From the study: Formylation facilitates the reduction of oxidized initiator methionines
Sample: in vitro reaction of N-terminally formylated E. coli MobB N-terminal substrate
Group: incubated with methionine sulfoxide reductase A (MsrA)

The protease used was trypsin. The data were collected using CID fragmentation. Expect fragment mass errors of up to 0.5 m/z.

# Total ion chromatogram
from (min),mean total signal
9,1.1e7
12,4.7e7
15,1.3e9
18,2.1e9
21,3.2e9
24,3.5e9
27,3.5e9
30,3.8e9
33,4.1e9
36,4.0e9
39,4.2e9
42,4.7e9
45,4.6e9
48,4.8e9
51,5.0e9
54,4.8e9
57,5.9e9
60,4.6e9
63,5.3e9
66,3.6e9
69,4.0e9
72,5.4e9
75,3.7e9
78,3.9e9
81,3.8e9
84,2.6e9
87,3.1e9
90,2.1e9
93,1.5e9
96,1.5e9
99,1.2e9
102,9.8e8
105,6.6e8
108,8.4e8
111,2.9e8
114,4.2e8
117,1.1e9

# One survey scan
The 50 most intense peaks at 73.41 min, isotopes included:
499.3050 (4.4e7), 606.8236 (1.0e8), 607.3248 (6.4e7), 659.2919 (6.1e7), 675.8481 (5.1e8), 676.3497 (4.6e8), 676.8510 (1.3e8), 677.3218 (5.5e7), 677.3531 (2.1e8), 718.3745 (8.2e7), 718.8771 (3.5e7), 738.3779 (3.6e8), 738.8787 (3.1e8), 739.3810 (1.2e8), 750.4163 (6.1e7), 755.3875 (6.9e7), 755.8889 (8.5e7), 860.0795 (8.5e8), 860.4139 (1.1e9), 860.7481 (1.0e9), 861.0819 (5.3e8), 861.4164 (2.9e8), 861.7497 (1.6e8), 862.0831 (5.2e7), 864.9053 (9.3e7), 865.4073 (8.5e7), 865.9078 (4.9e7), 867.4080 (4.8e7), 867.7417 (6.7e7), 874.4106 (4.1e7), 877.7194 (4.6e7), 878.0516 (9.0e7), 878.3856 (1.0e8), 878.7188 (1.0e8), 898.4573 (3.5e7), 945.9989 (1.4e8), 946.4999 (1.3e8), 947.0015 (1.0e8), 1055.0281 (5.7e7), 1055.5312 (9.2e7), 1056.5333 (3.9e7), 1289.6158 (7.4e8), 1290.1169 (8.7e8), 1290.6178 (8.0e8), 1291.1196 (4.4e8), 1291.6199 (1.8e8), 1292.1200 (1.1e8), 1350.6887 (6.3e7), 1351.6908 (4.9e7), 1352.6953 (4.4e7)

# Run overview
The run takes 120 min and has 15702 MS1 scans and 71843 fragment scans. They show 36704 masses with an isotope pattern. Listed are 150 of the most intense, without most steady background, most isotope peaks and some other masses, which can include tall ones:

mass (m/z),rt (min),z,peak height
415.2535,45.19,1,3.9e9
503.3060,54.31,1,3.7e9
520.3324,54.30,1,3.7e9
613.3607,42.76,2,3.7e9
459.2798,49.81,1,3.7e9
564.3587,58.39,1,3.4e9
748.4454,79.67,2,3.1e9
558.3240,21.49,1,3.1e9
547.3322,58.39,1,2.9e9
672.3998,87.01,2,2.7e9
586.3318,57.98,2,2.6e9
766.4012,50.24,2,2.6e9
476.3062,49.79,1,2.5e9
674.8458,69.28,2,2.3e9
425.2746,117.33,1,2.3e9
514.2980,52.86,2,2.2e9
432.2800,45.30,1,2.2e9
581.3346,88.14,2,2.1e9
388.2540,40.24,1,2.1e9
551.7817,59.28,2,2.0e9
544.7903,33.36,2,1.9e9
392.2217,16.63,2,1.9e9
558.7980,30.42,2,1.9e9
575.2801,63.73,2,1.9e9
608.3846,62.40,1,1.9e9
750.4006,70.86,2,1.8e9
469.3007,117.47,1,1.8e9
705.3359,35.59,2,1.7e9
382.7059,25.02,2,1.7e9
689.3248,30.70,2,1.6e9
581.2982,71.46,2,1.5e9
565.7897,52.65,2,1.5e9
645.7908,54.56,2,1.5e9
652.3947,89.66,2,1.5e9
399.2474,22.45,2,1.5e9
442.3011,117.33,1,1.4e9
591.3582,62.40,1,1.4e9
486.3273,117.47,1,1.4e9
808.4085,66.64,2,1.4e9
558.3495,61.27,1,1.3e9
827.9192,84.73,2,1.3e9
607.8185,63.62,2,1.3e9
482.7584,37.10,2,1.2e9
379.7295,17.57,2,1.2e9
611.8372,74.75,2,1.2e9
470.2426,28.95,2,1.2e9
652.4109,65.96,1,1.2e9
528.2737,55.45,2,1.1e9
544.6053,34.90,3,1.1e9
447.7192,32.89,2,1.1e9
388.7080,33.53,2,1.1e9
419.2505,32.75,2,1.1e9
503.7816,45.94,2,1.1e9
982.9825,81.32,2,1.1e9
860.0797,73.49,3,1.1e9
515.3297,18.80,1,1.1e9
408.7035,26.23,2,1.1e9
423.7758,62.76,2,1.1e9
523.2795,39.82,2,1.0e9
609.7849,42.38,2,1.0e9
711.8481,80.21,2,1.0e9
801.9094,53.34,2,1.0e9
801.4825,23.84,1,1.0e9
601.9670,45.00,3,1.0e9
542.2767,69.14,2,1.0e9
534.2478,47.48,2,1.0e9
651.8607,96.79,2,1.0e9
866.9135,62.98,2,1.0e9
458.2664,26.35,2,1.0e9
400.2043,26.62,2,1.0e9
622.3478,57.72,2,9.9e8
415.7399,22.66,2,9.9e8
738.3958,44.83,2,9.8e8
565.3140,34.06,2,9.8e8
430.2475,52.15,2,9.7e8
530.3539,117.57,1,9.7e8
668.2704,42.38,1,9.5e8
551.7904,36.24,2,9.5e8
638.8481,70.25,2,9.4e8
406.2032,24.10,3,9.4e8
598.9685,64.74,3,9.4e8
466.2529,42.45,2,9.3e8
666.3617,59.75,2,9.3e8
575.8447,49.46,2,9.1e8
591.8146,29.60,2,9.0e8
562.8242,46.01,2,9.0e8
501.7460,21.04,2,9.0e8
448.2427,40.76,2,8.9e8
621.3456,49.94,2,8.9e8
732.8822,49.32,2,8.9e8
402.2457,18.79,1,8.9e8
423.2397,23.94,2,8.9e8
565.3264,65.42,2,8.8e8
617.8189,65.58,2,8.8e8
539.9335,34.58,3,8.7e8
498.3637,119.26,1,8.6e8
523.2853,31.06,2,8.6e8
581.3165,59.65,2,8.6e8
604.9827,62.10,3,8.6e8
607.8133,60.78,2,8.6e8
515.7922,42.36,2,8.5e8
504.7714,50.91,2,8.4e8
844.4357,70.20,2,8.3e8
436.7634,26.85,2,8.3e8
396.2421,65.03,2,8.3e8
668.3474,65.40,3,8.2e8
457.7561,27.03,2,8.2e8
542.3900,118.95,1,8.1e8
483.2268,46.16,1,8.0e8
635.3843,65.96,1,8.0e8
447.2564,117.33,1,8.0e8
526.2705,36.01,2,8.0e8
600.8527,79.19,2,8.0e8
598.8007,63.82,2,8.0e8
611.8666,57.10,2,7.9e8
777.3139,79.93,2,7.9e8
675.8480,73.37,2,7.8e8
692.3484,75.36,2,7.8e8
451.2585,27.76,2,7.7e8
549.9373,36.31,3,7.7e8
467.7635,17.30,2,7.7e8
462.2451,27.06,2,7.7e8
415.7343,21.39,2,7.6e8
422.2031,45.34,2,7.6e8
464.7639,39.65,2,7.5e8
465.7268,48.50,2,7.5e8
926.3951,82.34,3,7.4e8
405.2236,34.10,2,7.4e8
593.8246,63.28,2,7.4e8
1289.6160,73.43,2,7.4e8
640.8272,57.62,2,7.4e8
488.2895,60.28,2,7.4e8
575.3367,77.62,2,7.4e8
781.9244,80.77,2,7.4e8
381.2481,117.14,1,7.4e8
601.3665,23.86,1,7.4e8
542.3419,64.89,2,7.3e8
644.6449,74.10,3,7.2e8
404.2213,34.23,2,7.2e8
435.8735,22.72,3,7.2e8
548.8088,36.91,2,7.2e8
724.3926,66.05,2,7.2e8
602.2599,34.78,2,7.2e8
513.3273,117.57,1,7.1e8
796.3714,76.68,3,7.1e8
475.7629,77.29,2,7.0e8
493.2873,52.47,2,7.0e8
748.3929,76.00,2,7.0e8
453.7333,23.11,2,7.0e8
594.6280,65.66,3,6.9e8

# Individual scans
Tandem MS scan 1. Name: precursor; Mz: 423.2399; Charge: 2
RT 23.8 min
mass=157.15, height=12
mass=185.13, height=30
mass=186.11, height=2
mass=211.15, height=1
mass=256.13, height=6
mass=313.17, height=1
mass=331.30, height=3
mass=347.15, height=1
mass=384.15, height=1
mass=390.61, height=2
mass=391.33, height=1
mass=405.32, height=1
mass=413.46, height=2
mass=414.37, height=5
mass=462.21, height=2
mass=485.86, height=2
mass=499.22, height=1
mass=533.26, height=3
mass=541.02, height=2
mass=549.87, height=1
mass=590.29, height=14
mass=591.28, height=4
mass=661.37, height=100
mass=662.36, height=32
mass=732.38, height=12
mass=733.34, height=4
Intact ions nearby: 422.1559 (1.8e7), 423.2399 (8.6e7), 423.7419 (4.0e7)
Interpreted peaks:
533.26: y5
590.29: y6
661.37: y7
331.30: y7²⁺
732.38: y8
185.13: b2
256.13: b3
313.17: b4
499.22: b6
157.15: a2
414.37: parent-H2O²⁺
591.28: y6+i
662.36: y7+i
733.34: y8+i
Proposed sequence: IAAGADISK (prob. 99%)

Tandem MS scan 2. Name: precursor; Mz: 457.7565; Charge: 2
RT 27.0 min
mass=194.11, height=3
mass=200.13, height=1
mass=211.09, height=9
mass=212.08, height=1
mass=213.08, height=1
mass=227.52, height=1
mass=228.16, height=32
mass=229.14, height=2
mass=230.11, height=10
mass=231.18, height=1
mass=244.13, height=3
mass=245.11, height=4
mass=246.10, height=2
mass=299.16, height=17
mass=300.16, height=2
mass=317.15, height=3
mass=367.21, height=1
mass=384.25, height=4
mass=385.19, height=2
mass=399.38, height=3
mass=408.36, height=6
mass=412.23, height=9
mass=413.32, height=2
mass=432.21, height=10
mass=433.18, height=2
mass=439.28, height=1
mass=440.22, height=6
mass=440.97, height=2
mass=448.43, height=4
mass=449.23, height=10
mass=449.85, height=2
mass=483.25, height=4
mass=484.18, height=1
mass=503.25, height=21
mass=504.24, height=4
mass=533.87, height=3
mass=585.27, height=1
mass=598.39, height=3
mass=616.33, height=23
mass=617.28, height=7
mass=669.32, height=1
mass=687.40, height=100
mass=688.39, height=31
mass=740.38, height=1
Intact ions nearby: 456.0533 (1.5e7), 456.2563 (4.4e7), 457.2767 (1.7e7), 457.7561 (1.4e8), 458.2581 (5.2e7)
Interpreted peaks:
317.15: y3
432.21: y4
503.25: y5
616.33: y6
687.40: y7
408.36: y8²⁺
228.16: b2
299.16: b3
412.23: b4
483.25: b5
740.38: b8
211.09: b2-NH3
384.25: a4
413.32: b4+i
433.18: y4+i
484.18: b5+i
504.24: y5+i
617.28: y6+i
688.39: y7+i
Proposed sequence: VQALADAAR (prob. 99%)

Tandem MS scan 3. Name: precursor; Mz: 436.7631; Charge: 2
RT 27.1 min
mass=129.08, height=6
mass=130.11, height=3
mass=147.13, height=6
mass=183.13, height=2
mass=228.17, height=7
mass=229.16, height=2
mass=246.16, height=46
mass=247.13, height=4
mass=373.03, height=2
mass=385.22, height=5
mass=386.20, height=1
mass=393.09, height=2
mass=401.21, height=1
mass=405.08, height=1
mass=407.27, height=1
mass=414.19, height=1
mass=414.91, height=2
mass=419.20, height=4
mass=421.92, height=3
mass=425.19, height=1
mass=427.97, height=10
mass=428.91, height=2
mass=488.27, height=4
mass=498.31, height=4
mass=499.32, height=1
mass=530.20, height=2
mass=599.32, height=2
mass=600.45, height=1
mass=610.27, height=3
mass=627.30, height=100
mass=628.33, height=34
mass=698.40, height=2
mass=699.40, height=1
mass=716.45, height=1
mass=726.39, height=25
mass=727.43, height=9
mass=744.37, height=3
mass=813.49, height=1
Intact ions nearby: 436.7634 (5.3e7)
Interpreted peaks:
147.13: y1
246.16: y2
488.27: y4
385.22: b3
498.31: b4
627.30: b5
726.39: b6
610.27: b5-NH3
427.97: parent-H2O²⁺
386.20: b3+i
499.32: b4+i
628.33: b5+i
727.43: b6+i
Proposed sequence: RVEIEVK (prob. 99%)

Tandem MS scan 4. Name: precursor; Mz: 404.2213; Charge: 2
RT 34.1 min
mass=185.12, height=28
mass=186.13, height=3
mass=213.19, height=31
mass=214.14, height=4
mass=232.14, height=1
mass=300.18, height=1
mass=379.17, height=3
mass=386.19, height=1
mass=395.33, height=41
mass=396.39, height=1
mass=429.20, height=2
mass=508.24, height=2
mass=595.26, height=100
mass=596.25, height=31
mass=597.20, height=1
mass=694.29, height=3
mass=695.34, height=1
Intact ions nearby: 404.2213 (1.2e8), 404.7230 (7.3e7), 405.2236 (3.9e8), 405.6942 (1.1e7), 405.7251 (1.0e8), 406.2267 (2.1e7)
Interpreted peaks:
232.14: y2
379.17: y3
508.24: y4
595.26: y5
694.29: y6
213.19: b2
300.18: b3
429.20: b4
185.12: a2
395.33: parent-H2O²⁺
596.25: y5+i
695.34: y6+i
Proposed sequence: IVSEFGR (prob. 99%)

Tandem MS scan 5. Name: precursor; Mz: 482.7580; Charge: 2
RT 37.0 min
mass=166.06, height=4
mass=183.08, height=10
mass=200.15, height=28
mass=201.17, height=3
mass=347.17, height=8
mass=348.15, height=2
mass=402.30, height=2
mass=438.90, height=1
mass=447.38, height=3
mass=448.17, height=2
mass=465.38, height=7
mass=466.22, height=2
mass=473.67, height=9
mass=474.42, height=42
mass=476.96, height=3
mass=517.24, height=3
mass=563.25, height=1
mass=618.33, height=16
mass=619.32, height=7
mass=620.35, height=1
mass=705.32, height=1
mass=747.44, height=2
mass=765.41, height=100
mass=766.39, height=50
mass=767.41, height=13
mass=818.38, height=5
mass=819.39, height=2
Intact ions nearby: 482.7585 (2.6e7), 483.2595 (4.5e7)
Interpreted peaks:
517.24: y5
618.33: y6
765.41: y7
447.38: y8²⁺
200.15: b2
347.17: b3
563.25: b5
705.32: b7
818.38: b8
747.44: y7-H2O
183.08: b2-NH3
473.67: parent-H2O²⁺
619.32: y6+i
766.39: y7+i
819.39: b8+i
Proposed sequence: AQFTDAAIK (prob. 99%)

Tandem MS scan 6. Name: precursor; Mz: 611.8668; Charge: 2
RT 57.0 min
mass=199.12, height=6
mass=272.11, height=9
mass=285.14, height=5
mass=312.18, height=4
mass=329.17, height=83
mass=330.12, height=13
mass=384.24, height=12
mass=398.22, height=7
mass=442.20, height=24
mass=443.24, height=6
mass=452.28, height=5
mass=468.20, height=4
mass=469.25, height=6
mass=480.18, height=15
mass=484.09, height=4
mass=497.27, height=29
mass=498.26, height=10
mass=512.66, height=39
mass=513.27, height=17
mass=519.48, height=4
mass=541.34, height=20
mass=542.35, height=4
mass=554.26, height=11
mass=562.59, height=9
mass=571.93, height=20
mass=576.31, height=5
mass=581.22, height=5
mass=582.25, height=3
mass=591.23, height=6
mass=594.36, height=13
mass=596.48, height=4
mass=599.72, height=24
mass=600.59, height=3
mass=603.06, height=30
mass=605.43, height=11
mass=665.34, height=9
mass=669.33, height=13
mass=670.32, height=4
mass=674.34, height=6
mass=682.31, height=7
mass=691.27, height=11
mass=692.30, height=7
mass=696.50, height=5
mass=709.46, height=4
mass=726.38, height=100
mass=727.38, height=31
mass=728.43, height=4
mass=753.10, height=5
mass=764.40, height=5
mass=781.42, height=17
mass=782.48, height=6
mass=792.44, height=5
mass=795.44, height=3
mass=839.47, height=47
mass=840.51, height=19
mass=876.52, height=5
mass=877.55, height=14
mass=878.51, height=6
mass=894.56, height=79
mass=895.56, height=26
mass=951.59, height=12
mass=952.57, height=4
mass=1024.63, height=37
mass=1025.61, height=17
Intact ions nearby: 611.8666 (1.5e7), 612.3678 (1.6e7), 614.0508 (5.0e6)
Interpreted peaks:
272.11: y2
329.17: y3
442.20: y4
541.34: y5
669.33: y6
726.38: y7
839.47: y8
1024.63: y10
512.66: y10²⁺
562.59: y11²⁺
199.12: b2
384.24: b4
497.27: b5
554.26: b6
682.31: b7
781.42: b8
894.56: b9
951.59: b10
312.18: y3-NH3
709.46: y7-NH3
480.18: b5-NH3
665.34: b7-NH3
764.40: b8-NH3
876.52: b9-H2O
877.55: b9-NH3
469.25: a5
603.06: parent-H2O²⁺
443.24: y4+i
498.26: b5+i
542.35: y5+i
670.32: y6+i
727.38: y7+i
782.48: b8+i
840.51: y8+i
878.51: b9-NH3+i
895.56: b9+i
952.57: b10+i
1025.61: y10+i
Proposed sequence: VVGQLGQVLGPR (prob. 99%)

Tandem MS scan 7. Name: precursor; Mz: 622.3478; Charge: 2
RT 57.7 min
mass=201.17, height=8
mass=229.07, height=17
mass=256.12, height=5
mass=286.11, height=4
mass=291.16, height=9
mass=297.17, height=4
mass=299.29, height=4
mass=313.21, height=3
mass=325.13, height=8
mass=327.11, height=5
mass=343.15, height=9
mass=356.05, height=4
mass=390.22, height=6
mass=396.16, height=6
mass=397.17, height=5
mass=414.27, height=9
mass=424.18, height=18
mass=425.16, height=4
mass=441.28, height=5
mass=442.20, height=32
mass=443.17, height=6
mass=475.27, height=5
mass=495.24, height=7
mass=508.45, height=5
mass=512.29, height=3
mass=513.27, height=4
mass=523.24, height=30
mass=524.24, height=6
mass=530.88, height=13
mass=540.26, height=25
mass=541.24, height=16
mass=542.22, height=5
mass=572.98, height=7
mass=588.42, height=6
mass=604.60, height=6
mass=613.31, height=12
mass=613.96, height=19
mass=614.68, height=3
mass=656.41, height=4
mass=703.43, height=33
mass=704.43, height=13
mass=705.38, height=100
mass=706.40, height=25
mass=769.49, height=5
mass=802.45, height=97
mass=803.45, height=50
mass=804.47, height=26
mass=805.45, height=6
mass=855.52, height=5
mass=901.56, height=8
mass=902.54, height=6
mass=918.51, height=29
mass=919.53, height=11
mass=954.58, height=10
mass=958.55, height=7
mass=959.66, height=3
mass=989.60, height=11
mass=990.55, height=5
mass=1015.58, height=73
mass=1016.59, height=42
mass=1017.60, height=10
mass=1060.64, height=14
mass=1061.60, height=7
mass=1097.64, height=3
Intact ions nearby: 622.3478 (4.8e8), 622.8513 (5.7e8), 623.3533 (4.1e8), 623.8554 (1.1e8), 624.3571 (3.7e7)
Interpreted peaks:
475.27: y4
588.42: y5
703.43: y6
802.45: y7
901.56: y8
958.55: y9
1015.58: y10
508.45: y10²⁺
572.98: y11²⁺
229.07: b2
286.11: b3
343.15: b4
442.20: b5
656.41: b7
769.49: b8
1097.64: b11
325.13: b4-H2O
424.18: b5-H2O
523.24: b6-H2O
201.17: a2
414.27: a5
513.27: a6
855.52: a9
613.31: parent-H2O²⁺
443.17: b5+i
524.24: b6-H2O+i
704.43: y6+i
803.45: y7+i
902.54: y8+i
959.66: y9+i
1016.59: y10+i
Proposed sequence: VEGGVVDLNTLK (prob. 99%)

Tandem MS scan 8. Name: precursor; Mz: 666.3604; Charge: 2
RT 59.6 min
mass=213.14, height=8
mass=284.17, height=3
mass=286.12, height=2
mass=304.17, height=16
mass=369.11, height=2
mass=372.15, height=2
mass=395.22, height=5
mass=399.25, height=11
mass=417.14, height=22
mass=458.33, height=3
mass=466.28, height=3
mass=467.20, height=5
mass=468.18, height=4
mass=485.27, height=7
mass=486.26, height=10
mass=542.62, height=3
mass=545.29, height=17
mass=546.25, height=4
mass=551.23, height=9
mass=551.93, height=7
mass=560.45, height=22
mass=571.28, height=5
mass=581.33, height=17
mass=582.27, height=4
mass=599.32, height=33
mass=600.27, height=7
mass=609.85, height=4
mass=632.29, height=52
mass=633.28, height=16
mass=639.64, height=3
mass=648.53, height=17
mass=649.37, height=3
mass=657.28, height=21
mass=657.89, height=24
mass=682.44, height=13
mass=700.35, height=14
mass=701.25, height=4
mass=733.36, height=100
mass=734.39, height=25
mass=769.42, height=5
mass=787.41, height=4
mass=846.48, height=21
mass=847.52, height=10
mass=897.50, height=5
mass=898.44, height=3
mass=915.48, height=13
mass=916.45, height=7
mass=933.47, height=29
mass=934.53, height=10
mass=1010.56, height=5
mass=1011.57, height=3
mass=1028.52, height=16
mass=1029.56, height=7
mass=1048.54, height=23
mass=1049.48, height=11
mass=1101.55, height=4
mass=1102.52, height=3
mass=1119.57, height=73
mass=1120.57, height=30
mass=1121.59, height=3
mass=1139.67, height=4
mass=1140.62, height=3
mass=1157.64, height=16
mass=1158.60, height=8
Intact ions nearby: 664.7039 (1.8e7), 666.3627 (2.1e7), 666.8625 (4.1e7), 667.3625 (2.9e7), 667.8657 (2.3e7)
Interpreted peaks:
304.17: y2
417.14: y3
545.29: y4
632.29: y5
733.36: y6
846.48: y7
933.47: y8
467.20: y8²⁺
1048.54: y9
1119.57: y10
560.45: y10²⁺
609.85: y11²⁺
213.14: b2
284.17: b3
399.25: b4
486.26: b5
599.32: b6
700.35: b7
787.41: b8
915.48: b9
1028.52: b10
1157.64: b11
286.12: y2-H2O
1101.55: y10-H2O
551.23: y10-H2O²⁺
581.33: b6-H2O
682.44: b7-H2O
769.42: b8-H2O
897.50: b9-H2O
1010.56: b10-H2O
1139.67: b11-H2O
657.28: parent-H2O²⁺
546.25: y4+i
582.27: b6-H2O+i
600.27: b6+i
633.28: y5+i
701.25: b7+i
734.39: y6+i
847.52: y7+i
934.53: y8+i
1029.56: b10+i
1049.48: y9+i
1120.57: y10+i
1158.60: b11+i
Proposed sequence: LVADSITSQLER (prob. 99%)

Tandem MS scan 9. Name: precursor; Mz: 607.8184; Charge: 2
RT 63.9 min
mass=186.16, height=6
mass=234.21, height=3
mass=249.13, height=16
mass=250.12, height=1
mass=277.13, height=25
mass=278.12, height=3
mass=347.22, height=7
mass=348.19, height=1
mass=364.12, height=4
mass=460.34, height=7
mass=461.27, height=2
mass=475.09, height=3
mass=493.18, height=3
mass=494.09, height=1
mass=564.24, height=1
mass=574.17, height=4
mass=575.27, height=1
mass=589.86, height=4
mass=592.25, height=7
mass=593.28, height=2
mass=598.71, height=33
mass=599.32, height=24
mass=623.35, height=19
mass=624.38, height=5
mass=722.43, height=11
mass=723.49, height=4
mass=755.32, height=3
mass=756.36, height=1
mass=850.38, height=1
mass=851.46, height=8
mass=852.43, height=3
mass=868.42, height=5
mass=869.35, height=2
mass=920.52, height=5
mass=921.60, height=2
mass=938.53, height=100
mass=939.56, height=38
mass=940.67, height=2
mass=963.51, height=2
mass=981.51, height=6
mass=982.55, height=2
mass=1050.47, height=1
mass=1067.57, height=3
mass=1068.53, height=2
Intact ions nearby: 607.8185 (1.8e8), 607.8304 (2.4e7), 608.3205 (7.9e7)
Interpreted peaks:
234.21: y2
347.22: y3
460.34: y4
623.35: y5
722.43: y6
851.46: y7
938.53: y8
1067.57: y9
277.13: b2
364.12: b3
493.18: b4
592.25: b5
755.32: b6
868.42: b7
981.51: b8
1068.53: b9
920.52: y8-H2O
475.09: b4-H2O
574.17: b5-H2O
850.38: b7-H2O
963.51: b8-H2O
249.13: a2
598.71: parent-H2O²⁺
461.27: y4+i
494.09: b4+i
593.28: b5+i
624.38: y5+i
723.49: y6+i
756.36: b6+i
852.43: y7+i
869.35: b7+i
921.60: y8-H2O+i
939.56: y8+i
982.55: b8+i
Proposed sequence: FESEVYILSK (prob. 99%)

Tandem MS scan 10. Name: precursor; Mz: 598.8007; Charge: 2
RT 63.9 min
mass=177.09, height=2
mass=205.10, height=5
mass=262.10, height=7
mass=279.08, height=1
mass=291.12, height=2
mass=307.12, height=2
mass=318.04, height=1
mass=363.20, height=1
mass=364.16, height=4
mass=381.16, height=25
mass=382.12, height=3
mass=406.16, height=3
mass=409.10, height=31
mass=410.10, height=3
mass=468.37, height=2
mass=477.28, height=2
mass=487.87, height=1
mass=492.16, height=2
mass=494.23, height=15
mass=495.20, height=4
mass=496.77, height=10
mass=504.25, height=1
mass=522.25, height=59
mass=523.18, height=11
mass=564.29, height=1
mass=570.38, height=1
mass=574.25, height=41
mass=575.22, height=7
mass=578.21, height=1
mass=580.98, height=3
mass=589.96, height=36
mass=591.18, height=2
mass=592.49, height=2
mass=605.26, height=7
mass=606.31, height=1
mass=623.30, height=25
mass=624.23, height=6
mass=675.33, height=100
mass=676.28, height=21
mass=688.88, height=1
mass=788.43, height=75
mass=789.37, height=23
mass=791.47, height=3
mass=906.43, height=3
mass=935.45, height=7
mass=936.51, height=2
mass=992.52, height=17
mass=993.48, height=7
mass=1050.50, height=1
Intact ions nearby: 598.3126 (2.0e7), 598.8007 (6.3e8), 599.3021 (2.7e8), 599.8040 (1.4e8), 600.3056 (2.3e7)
Interpreted peaks:
291.12: y3
406.16: y4
477.28: y5
574.25: y6
675.33: y7
788.43: y8
992.52: y10
496.77: y10²⁺
205.10: b2
262.10: b3
409.10: b4
522.25: b5
623.30: b6
791.47: b8
906.43: b9
1050.50: b11
504.25: b5-H2O
605.26: b6-H2O
177.09: a2
381.16: a4
494.23: a5
589.96: parent-H2O²⁺
410.10: b4+i
523.18: b5+i
575.22: y6+i
624.23: b6+i
676.28: y7+i
789.37: y8+i
993.48: y10+i
Proposed sequence: GFGFITPADGSK (prob. 99%)

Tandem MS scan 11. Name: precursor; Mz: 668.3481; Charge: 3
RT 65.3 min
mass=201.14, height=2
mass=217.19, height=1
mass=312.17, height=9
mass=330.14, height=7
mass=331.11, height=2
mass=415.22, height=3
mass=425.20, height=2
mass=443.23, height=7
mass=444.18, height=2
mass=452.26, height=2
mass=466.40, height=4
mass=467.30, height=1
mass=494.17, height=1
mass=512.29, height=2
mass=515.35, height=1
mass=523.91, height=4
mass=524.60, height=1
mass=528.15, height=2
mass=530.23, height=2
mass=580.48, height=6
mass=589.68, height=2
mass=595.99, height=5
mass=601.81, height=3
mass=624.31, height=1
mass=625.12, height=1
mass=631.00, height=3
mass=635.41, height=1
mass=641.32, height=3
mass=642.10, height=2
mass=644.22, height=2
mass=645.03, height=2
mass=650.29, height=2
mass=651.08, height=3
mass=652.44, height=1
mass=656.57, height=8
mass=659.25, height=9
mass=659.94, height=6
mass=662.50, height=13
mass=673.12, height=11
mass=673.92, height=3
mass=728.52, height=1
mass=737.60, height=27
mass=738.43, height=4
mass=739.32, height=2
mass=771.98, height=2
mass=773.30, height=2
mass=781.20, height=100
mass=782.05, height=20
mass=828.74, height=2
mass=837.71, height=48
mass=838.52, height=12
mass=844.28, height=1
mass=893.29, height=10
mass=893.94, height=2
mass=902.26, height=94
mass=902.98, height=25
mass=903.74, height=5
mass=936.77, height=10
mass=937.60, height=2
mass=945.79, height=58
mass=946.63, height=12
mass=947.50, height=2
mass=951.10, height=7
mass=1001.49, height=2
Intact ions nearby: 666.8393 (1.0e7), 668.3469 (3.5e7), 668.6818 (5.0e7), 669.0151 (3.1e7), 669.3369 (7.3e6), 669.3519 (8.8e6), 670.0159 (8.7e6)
Interpreted peaks:
466.40: y8²⁺
523.91: y9²⁺
580.48: y10²⁺
673.12: y12²⁺
737.60: y13²⁺
781.20: y14²⁺
837.71: y15²⁺
902.26: y16²⁺
601.81: y16³⁺
945.79: y17²⁺
330.14: b3
443.23: b4
659.25: b6
312.17: b3-H2O
425.20: b4-H2O
641.32: b6-H2O
415.22: a4
893.29: b16²⁺ or y16-H2O²⁺
936.77: y17-H2O²⁺ or y17-NH3²⁺
662.50: parent-H2O³⁺
444.18: b4+i
Proposed sequence: ISELSEGQIDTLRDEVAK (prob. 99%)

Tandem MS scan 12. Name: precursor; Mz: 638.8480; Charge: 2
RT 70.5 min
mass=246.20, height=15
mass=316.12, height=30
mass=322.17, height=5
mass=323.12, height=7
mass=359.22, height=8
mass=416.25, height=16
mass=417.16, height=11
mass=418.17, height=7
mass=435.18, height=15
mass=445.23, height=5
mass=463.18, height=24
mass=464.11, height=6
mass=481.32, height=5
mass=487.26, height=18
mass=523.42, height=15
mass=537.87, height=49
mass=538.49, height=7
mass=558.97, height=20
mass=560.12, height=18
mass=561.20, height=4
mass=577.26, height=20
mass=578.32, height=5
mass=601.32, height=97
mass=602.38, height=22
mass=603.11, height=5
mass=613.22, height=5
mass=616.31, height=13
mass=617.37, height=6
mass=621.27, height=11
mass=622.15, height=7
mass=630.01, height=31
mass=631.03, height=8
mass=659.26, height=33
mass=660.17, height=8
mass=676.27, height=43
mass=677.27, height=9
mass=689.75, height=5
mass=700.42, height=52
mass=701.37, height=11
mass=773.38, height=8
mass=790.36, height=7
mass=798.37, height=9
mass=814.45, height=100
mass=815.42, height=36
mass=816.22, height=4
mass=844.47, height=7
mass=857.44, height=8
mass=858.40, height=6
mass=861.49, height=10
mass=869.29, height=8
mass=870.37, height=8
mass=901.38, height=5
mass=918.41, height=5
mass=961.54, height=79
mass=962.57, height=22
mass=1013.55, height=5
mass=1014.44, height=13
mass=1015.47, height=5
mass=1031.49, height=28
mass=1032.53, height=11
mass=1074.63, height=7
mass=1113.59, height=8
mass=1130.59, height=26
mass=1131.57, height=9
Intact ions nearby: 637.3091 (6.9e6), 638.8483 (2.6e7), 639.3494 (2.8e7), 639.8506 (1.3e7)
Interpreted peaks:
246.20: y2
359.22: y3
416.25: y4
487.26: y5
601.32: y6
700.42: y7
814.45: y8
961.54: y9
481.32: y9²⁺
1074.63: y10
537.87: y10²⁺
316.12: b3
463.18: b4
577.26: b5
676.27: b6
790.36: b7
861.49: b8
918.41: b9
1031.49: b10
1130.59: b11
445.23: b4-H2O
659.26: b6-NH3
773.38: b7-NH3
844.47: b8-NH3
901.38: b9-NH3
1013.55: b10-H2O
1014.44: b10-NH3
1113.59: b11-NH3
435.18: a4
630.01: parent-H2O²⁺
464.11: b4+i
578.32: b5+i
602.38: y6+i
660.17: b6-NH3+i
677.27: b6+i
701.37: y7+i
815.42: y8+i
962.57: y9+i
1015.47: b10-NH3+i
1032.53: b10+i
1131.57: b11+i
Proposed sequence: SDLFNVNAGIVK (prob. 99%)

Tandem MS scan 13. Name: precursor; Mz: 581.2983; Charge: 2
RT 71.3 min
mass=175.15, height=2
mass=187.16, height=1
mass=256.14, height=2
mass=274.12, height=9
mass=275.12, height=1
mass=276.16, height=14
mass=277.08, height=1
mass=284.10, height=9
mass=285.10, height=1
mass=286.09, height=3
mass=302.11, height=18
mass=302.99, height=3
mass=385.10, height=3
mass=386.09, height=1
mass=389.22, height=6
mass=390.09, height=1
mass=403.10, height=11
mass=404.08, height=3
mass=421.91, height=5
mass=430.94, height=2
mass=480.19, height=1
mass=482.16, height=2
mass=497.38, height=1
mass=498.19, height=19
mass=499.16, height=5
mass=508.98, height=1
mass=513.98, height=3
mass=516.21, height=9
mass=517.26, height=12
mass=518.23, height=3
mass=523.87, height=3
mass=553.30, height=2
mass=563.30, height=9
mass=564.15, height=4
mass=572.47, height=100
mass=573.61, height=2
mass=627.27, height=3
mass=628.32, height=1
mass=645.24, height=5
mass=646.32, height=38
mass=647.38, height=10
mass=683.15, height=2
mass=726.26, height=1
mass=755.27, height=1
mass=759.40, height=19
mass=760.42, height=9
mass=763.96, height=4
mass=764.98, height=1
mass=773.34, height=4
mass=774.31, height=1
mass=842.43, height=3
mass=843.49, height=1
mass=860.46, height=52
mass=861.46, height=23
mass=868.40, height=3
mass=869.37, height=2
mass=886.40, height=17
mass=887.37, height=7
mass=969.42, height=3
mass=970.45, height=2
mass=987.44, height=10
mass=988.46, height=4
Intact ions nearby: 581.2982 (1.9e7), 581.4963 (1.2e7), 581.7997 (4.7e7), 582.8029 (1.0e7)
Interpreted peaks:
276.16: y2
389.22: y3
517.26: y4
646.32: y5
759.40: y6
860.46: y7
523.87: y8²⁺
302.11: b2
403.10: b3
516.21: b4
645.24: b5
773.34: b6
886.40: b7
987.44: b8
842.43: y7-H2O
284.10: b2-H2O
385.10: b3-H2O
498.19: b4-H2O
627.27: b5-H2O
868.40: b7-H2O
969.42: b8-H2O
274.12: a2
572.47: parent-H2O²⁺
386.09: b3-H2O+i
390.09: y3+i
404.08: b3+i
499.16: b4-H2O+i
518.23: y4+i
647.38: y5+i
760.42: y6+i
774.31: b6+i
861.46: y7+i
887.37: b7+i
988.46: b8+i
Proposed sequence: DWTIEQITR (prob. 99%)

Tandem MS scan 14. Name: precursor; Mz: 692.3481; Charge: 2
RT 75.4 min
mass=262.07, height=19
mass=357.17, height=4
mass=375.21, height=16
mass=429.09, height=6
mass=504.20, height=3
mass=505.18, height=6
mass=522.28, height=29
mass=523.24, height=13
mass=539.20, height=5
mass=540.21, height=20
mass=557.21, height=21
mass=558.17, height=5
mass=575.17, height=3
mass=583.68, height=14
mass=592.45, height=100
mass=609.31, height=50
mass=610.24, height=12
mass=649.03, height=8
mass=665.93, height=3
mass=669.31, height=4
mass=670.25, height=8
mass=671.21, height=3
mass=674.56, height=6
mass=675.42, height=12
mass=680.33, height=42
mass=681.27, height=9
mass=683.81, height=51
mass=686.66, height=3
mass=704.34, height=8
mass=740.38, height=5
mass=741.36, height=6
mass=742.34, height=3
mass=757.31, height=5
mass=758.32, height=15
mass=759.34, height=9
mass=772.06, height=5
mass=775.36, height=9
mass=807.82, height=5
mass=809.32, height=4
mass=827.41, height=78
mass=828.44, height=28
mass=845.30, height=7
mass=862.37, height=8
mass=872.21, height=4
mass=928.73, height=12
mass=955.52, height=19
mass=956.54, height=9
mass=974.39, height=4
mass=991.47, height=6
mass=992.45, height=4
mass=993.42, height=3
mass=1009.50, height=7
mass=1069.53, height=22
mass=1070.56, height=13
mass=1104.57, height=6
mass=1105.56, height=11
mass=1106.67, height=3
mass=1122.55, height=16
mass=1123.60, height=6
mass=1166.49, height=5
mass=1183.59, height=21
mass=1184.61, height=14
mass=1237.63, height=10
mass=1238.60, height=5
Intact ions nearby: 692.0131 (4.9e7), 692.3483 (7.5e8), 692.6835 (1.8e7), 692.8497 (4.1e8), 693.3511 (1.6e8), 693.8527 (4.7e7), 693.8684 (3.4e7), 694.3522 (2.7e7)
Interpreted peaks:
262.07: y2
375.21: y3
522.28: y4
609.31: y5
680.33: y6
827.41: y7
955.52: y8
1069.53: y9
1183.59: y10
592.45: y10²⁺
649.03: y11²⁺
429.09: b4
557.21: b5
704.34: b6
775.36: b7
862.37: b8
1009.50: b9
1122.55: b10
1237.63: b11
357.17: y3-H2O
504.20: y4-H2O
809.32: y7-H2O
1166.49: y10-NH3
539.20: b5-H2O
540.21: b5-NH3
757.31: b7-H2O
758.32: b7-NH3
845.30: b8-NH3
991.47: b9-H2O
1104.57: b10-H2O
1105.56: b10-NH3
683.81: parent-H2O²⁺
523.24: y4+i
558.17: b5+i
610.24: y5+i
681.27: y6+i
759.34: b7-NH3+i
828.44: y7+i
956.54: y8+i
1070.56: y9+i
1106.67: b10-NH3+i
1123.60: b10+i
1184.61: y10+i
1238.60: b11+i
Proposed sequence: SLNNQFASFIDK (prob. 99%)

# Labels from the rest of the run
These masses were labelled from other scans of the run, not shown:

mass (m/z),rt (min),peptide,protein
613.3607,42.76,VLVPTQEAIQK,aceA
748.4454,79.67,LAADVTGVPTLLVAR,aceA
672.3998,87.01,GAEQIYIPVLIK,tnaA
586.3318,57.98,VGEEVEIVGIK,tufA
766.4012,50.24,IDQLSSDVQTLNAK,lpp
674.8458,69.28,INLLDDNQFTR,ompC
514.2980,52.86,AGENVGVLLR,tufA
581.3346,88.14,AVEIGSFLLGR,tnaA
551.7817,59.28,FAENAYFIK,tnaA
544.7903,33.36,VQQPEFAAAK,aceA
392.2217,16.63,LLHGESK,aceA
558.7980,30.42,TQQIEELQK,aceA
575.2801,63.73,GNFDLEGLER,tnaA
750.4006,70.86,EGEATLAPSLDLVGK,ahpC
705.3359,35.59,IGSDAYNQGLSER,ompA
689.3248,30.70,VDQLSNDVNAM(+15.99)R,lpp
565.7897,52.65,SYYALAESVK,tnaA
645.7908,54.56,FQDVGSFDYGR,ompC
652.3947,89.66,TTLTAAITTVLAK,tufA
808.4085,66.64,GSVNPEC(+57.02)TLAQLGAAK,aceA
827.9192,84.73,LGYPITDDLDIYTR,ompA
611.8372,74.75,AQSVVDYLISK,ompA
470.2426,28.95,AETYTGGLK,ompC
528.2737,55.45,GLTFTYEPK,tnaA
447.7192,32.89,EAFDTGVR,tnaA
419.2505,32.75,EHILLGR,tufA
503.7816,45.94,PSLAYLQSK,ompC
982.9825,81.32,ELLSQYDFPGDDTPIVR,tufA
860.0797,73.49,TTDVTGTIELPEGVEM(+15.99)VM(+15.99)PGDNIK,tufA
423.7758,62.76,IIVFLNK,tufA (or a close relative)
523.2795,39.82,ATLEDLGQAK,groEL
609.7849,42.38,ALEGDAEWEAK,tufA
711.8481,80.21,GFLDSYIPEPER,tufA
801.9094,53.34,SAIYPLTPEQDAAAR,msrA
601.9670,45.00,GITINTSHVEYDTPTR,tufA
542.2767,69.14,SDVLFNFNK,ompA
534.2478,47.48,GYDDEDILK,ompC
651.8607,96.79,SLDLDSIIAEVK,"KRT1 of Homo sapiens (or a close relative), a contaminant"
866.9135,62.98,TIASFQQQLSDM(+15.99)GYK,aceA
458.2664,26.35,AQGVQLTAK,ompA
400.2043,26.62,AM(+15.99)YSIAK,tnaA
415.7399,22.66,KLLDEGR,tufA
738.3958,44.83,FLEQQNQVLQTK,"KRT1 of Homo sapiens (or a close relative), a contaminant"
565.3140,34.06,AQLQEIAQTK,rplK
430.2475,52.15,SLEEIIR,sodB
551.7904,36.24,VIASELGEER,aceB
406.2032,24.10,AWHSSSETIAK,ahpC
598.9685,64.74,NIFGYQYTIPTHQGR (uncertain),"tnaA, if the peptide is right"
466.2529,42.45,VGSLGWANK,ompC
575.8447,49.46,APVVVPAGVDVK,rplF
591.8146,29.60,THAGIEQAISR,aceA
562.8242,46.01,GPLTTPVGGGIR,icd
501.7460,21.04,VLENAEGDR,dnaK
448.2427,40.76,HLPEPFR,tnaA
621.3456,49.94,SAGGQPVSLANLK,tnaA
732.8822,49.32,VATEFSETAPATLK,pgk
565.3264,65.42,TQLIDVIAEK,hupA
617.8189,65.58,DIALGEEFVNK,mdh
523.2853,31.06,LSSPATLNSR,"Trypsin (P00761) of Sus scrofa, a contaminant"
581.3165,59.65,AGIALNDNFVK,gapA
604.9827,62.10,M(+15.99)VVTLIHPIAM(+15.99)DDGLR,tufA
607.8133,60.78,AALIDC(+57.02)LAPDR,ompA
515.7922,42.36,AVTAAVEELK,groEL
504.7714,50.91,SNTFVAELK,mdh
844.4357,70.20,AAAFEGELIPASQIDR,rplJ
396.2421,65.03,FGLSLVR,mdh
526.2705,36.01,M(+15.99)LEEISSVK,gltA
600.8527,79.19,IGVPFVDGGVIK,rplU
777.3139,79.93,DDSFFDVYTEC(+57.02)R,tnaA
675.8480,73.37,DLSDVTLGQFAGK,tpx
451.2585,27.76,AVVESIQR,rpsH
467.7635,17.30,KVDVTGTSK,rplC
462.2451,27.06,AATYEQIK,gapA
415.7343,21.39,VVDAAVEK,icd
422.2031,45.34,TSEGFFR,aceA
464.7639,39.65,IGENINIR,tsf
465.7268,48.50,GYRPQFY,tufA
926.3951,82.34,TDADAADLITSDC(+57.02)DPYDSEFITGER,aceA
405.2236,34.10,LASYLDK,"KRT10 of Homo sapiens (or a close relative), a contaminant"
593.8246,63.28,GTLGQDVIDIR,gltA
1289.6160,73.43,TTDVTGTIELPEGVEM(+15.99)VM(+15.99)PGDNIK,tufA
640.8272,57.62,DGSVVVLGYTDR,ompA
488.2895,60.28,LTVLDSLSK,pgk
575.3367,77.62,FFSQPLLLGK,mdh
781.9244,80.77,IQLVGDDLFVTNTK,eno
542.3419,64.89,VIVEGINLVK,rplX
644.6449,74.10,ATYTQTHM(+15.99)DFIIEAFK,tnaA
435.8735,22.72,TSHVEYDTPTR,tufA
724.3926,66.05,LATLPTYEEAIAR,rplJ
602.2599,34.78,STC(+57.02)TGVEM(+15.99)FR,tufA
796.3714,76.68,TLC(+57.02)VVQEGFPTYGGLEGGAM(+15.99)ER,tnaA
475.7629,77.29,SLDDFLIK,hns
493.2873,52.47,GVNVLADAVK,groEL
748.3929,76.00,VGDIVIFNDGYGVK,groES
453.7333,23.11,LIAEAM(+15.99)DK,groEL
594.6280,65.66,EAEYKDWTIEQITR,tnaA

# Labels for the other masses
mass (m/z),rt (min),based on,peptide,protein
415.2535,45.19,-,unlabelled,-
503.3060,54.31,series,"probably a PEG-type polymer or detergent, one of a series 44.026 Da apart in neutral mass",-
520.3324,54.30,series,"probably a PEG-type polymer or detergent, one of a series 44.026 Da apart in neutral mass",-
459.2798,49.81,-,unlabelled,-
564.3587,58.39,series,"probably a PEG-type polymer or detergent, one of a series 44.026 Da apart in neutral mass",-
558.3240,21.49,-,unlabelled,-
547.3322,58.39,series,"probably a PEG-type polymer or detergent, one of a series 44.026 Da apart in neutral mass",-
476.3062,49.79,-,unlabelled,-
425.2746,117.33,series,"probably a PEG-type polymer or detergent, one of a series 44.026 Da apart in neutral mass",-
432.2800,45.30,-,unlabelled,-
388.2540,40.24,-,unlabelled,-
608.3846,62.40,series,"probably a PEG-type polymer or detergent, one of a series 44.026 Da apart in neutral mass",-
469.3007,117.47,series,"probably a PEG-type polymer or detergent, one of a series 44.026 Da apart in neutral mass",-
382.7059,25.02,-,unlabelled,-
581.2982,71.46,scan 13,DWTIEQITR,tnaA
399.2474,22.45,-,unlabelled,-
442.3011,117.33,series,"probably a PEG-type polymer or detergent, one of a series 44.026 Da apart in neutral mass",-
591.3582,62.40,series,"probably a PEG-type polymer or detergent, one of a series 44.026 Da apart in neutral mass",-
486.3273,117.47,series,"probably a PEG-type polymer or detergent, one of a series 44.026 Da apart in neutral mass",-
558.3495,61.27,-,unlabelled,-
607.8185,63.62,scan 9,FESEVYILSK,tufA
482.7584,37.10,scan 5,AQFTDAAIK,sodB
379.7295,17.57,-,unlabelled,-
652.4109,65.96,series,"probably a PEG-type polymer or detergent, one of a series 44.026 Da apart in neutral mass",-
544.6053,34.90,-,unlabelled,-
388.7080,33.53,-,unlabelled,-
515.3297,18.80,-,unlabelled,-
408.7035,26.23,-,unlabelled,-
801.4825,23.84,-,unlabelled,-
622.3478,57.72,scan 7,VEGGVVDLNTLK,rplO
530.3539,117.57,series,"probably a PEG-type polymer or detergent, one of a series 44.026 Da apart in neutral mass",-
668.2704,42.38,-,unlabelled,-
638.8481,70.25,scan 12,SDLFNVNAGIVK,mdh
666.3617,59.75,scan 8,LVADSITSQLER,rpsC
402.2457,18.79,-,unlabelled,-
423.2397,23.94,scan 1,IAAGADISK,hupB
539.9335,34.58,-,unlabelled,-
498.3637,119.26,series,"probably a PEG-type polymer or detergent, one of a series 44.026 Da apart in neutral mass",-
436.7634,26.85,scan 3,RVEIEVK,ompA
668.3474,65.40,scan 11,ISELSEGQIDTLRDEVAK,rpsM
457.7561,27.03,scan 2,VQALADAAR,rplR
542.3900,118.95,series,"probably a PEG-type polymer or detergent, one of a series 44.026 Da apart in neutral mass",-
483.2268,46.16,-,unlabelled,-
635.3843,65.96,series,"probably a PEG-type polymer or detergent, one of a series 44.026 Da apart in neutral mass",-
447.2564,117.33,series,"probably a PEG-type polymer or detergent, one of a series 44.026 Da apart in neutral mass",-
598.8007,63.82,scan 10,GFGFITPADGSK,cspC
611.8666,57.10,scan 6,VVGQLGQVLGPR,rplA
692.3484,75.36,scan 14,SLNNQFASFIDK,"KRT1 of Homo sapiens (or a close relative), a contaminant"
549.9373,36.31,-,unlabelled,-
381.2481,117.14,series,"probably a PEG-type polymer or detergent, one of a series 44.026 Da apart in neutral mass",-
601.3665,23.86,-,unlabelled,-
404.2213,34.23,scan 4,IVSEFGR,rpsO
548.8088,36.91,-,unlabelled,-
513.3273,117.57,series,"probably a PEG-type polymer or detergent, one of a series 44.026 Da apart in neutral mass",-

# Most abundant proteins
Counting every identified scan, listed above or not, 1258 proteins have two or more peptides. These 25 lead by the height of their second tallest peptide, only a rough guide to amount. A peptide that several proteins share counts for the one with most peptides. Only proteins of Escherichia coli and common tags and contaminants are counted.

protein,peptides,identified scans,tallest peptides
"Isocitrate lyase (aceA, P0A9G6)",88,422,3.7e9 3.1e9 1.9e9
"Elongation factor Tu (tufA, P0A6N3)",66,483,2.6e9 2.2e9 1.6e9
"Tryptophanase (tnaA, P0A853)",89,380,2.7e9 2.1e9 2.0e9
"Major outer membrane lipoprotein Lpp (lpp, P69778)",16,37,2.6e9 1.6e9 2.1e8
"Outer membrane porin C (ompC, P06996)",70,207,2.3e9 1.5e9 1.2e9
"Outer membrane protein A (ompA, P0A911)",40,167,1.7e9 1.3e9 1.2e9
"Keratin, type II cytoskeletal 1 (KRT1, P04264, Homo sapiens), a common contaminant",65,121,1.0e9 9.8e8 7.8e8
"Superoxide dismutase [Fe] (sodB, P0AGD5)",41,158,1.2e9 9.7e8 9.3e8
"Malate dehydrogenase (mdh, P61891)",46,141,1.1e9 9.4e8 8.8e8
"Alkyl hydroperoxide reductase C (ahpC, P0AE10)",33,82,1.8e9 9.4e8 6.8e8
"DNA-binding protein HU-alpha (hupA, P0ACF2)",12,37,9.4e8 8.8e8 6.5e8
"Trypsin (P00761, Sus scrofa), a common contaminant",13,24,1.1e9 8.6e8 2.4e8
"Chaperonin GroEL (groEL, P0A6F7)",61,242,1.0e9 8.5e8 7.0e8
"Glyceraldehyde-3-phosphate dehydrogenase A (gapA, P0A9B4)",36,72,8.6e8 7.7e8 6.3e8
"Isocitrate dehydrogenase [NADP] (icd, P08200)",40,121,9.0e8 7.6e8 5.6e8
"Phosphoglycerate kinase (pgk, Q8XD03)",58,152,8.9e8 7.4e8 5.4e8
"Citrate synthase (gltA, P0ABH7)",45,85,8.0e8 7.4e8 4.3e8
"Large ribosomal subunit protein uL10 (rplJ, P0A7J5)",12,26,8.3e8 7.2e8 5.1e8
"Chaperone protein DnaK (dnaK, P0A6Z0)",80,247,9.0e8 6.8e8 6.1e8
"Large ribosomal subunit protein uL1 (rplA, P0A7L2)",20,46,7.9e8 6.8e8 6.4e8
"Elongation factor Ts (tsf, P0A6P3)",33,62,7.5e8 6.7e8 4.4e8
"Large ribosomal subunit protein uL6 (rplF, P0AG57)",14,30,9.1e8 6.6e8 3.7e8
"Enolase (eno, P0A6Q1)",41,133,7.4e8 6.4e8 6.2e8
"Large ribosomal subunit protein uL3 (rplC, P60440)",15,36,7.7e8 6.0e8 4.2e8
"Malate synthase A (aceB, P08997)",61,131,9.5e8 5.7e8 3.9e8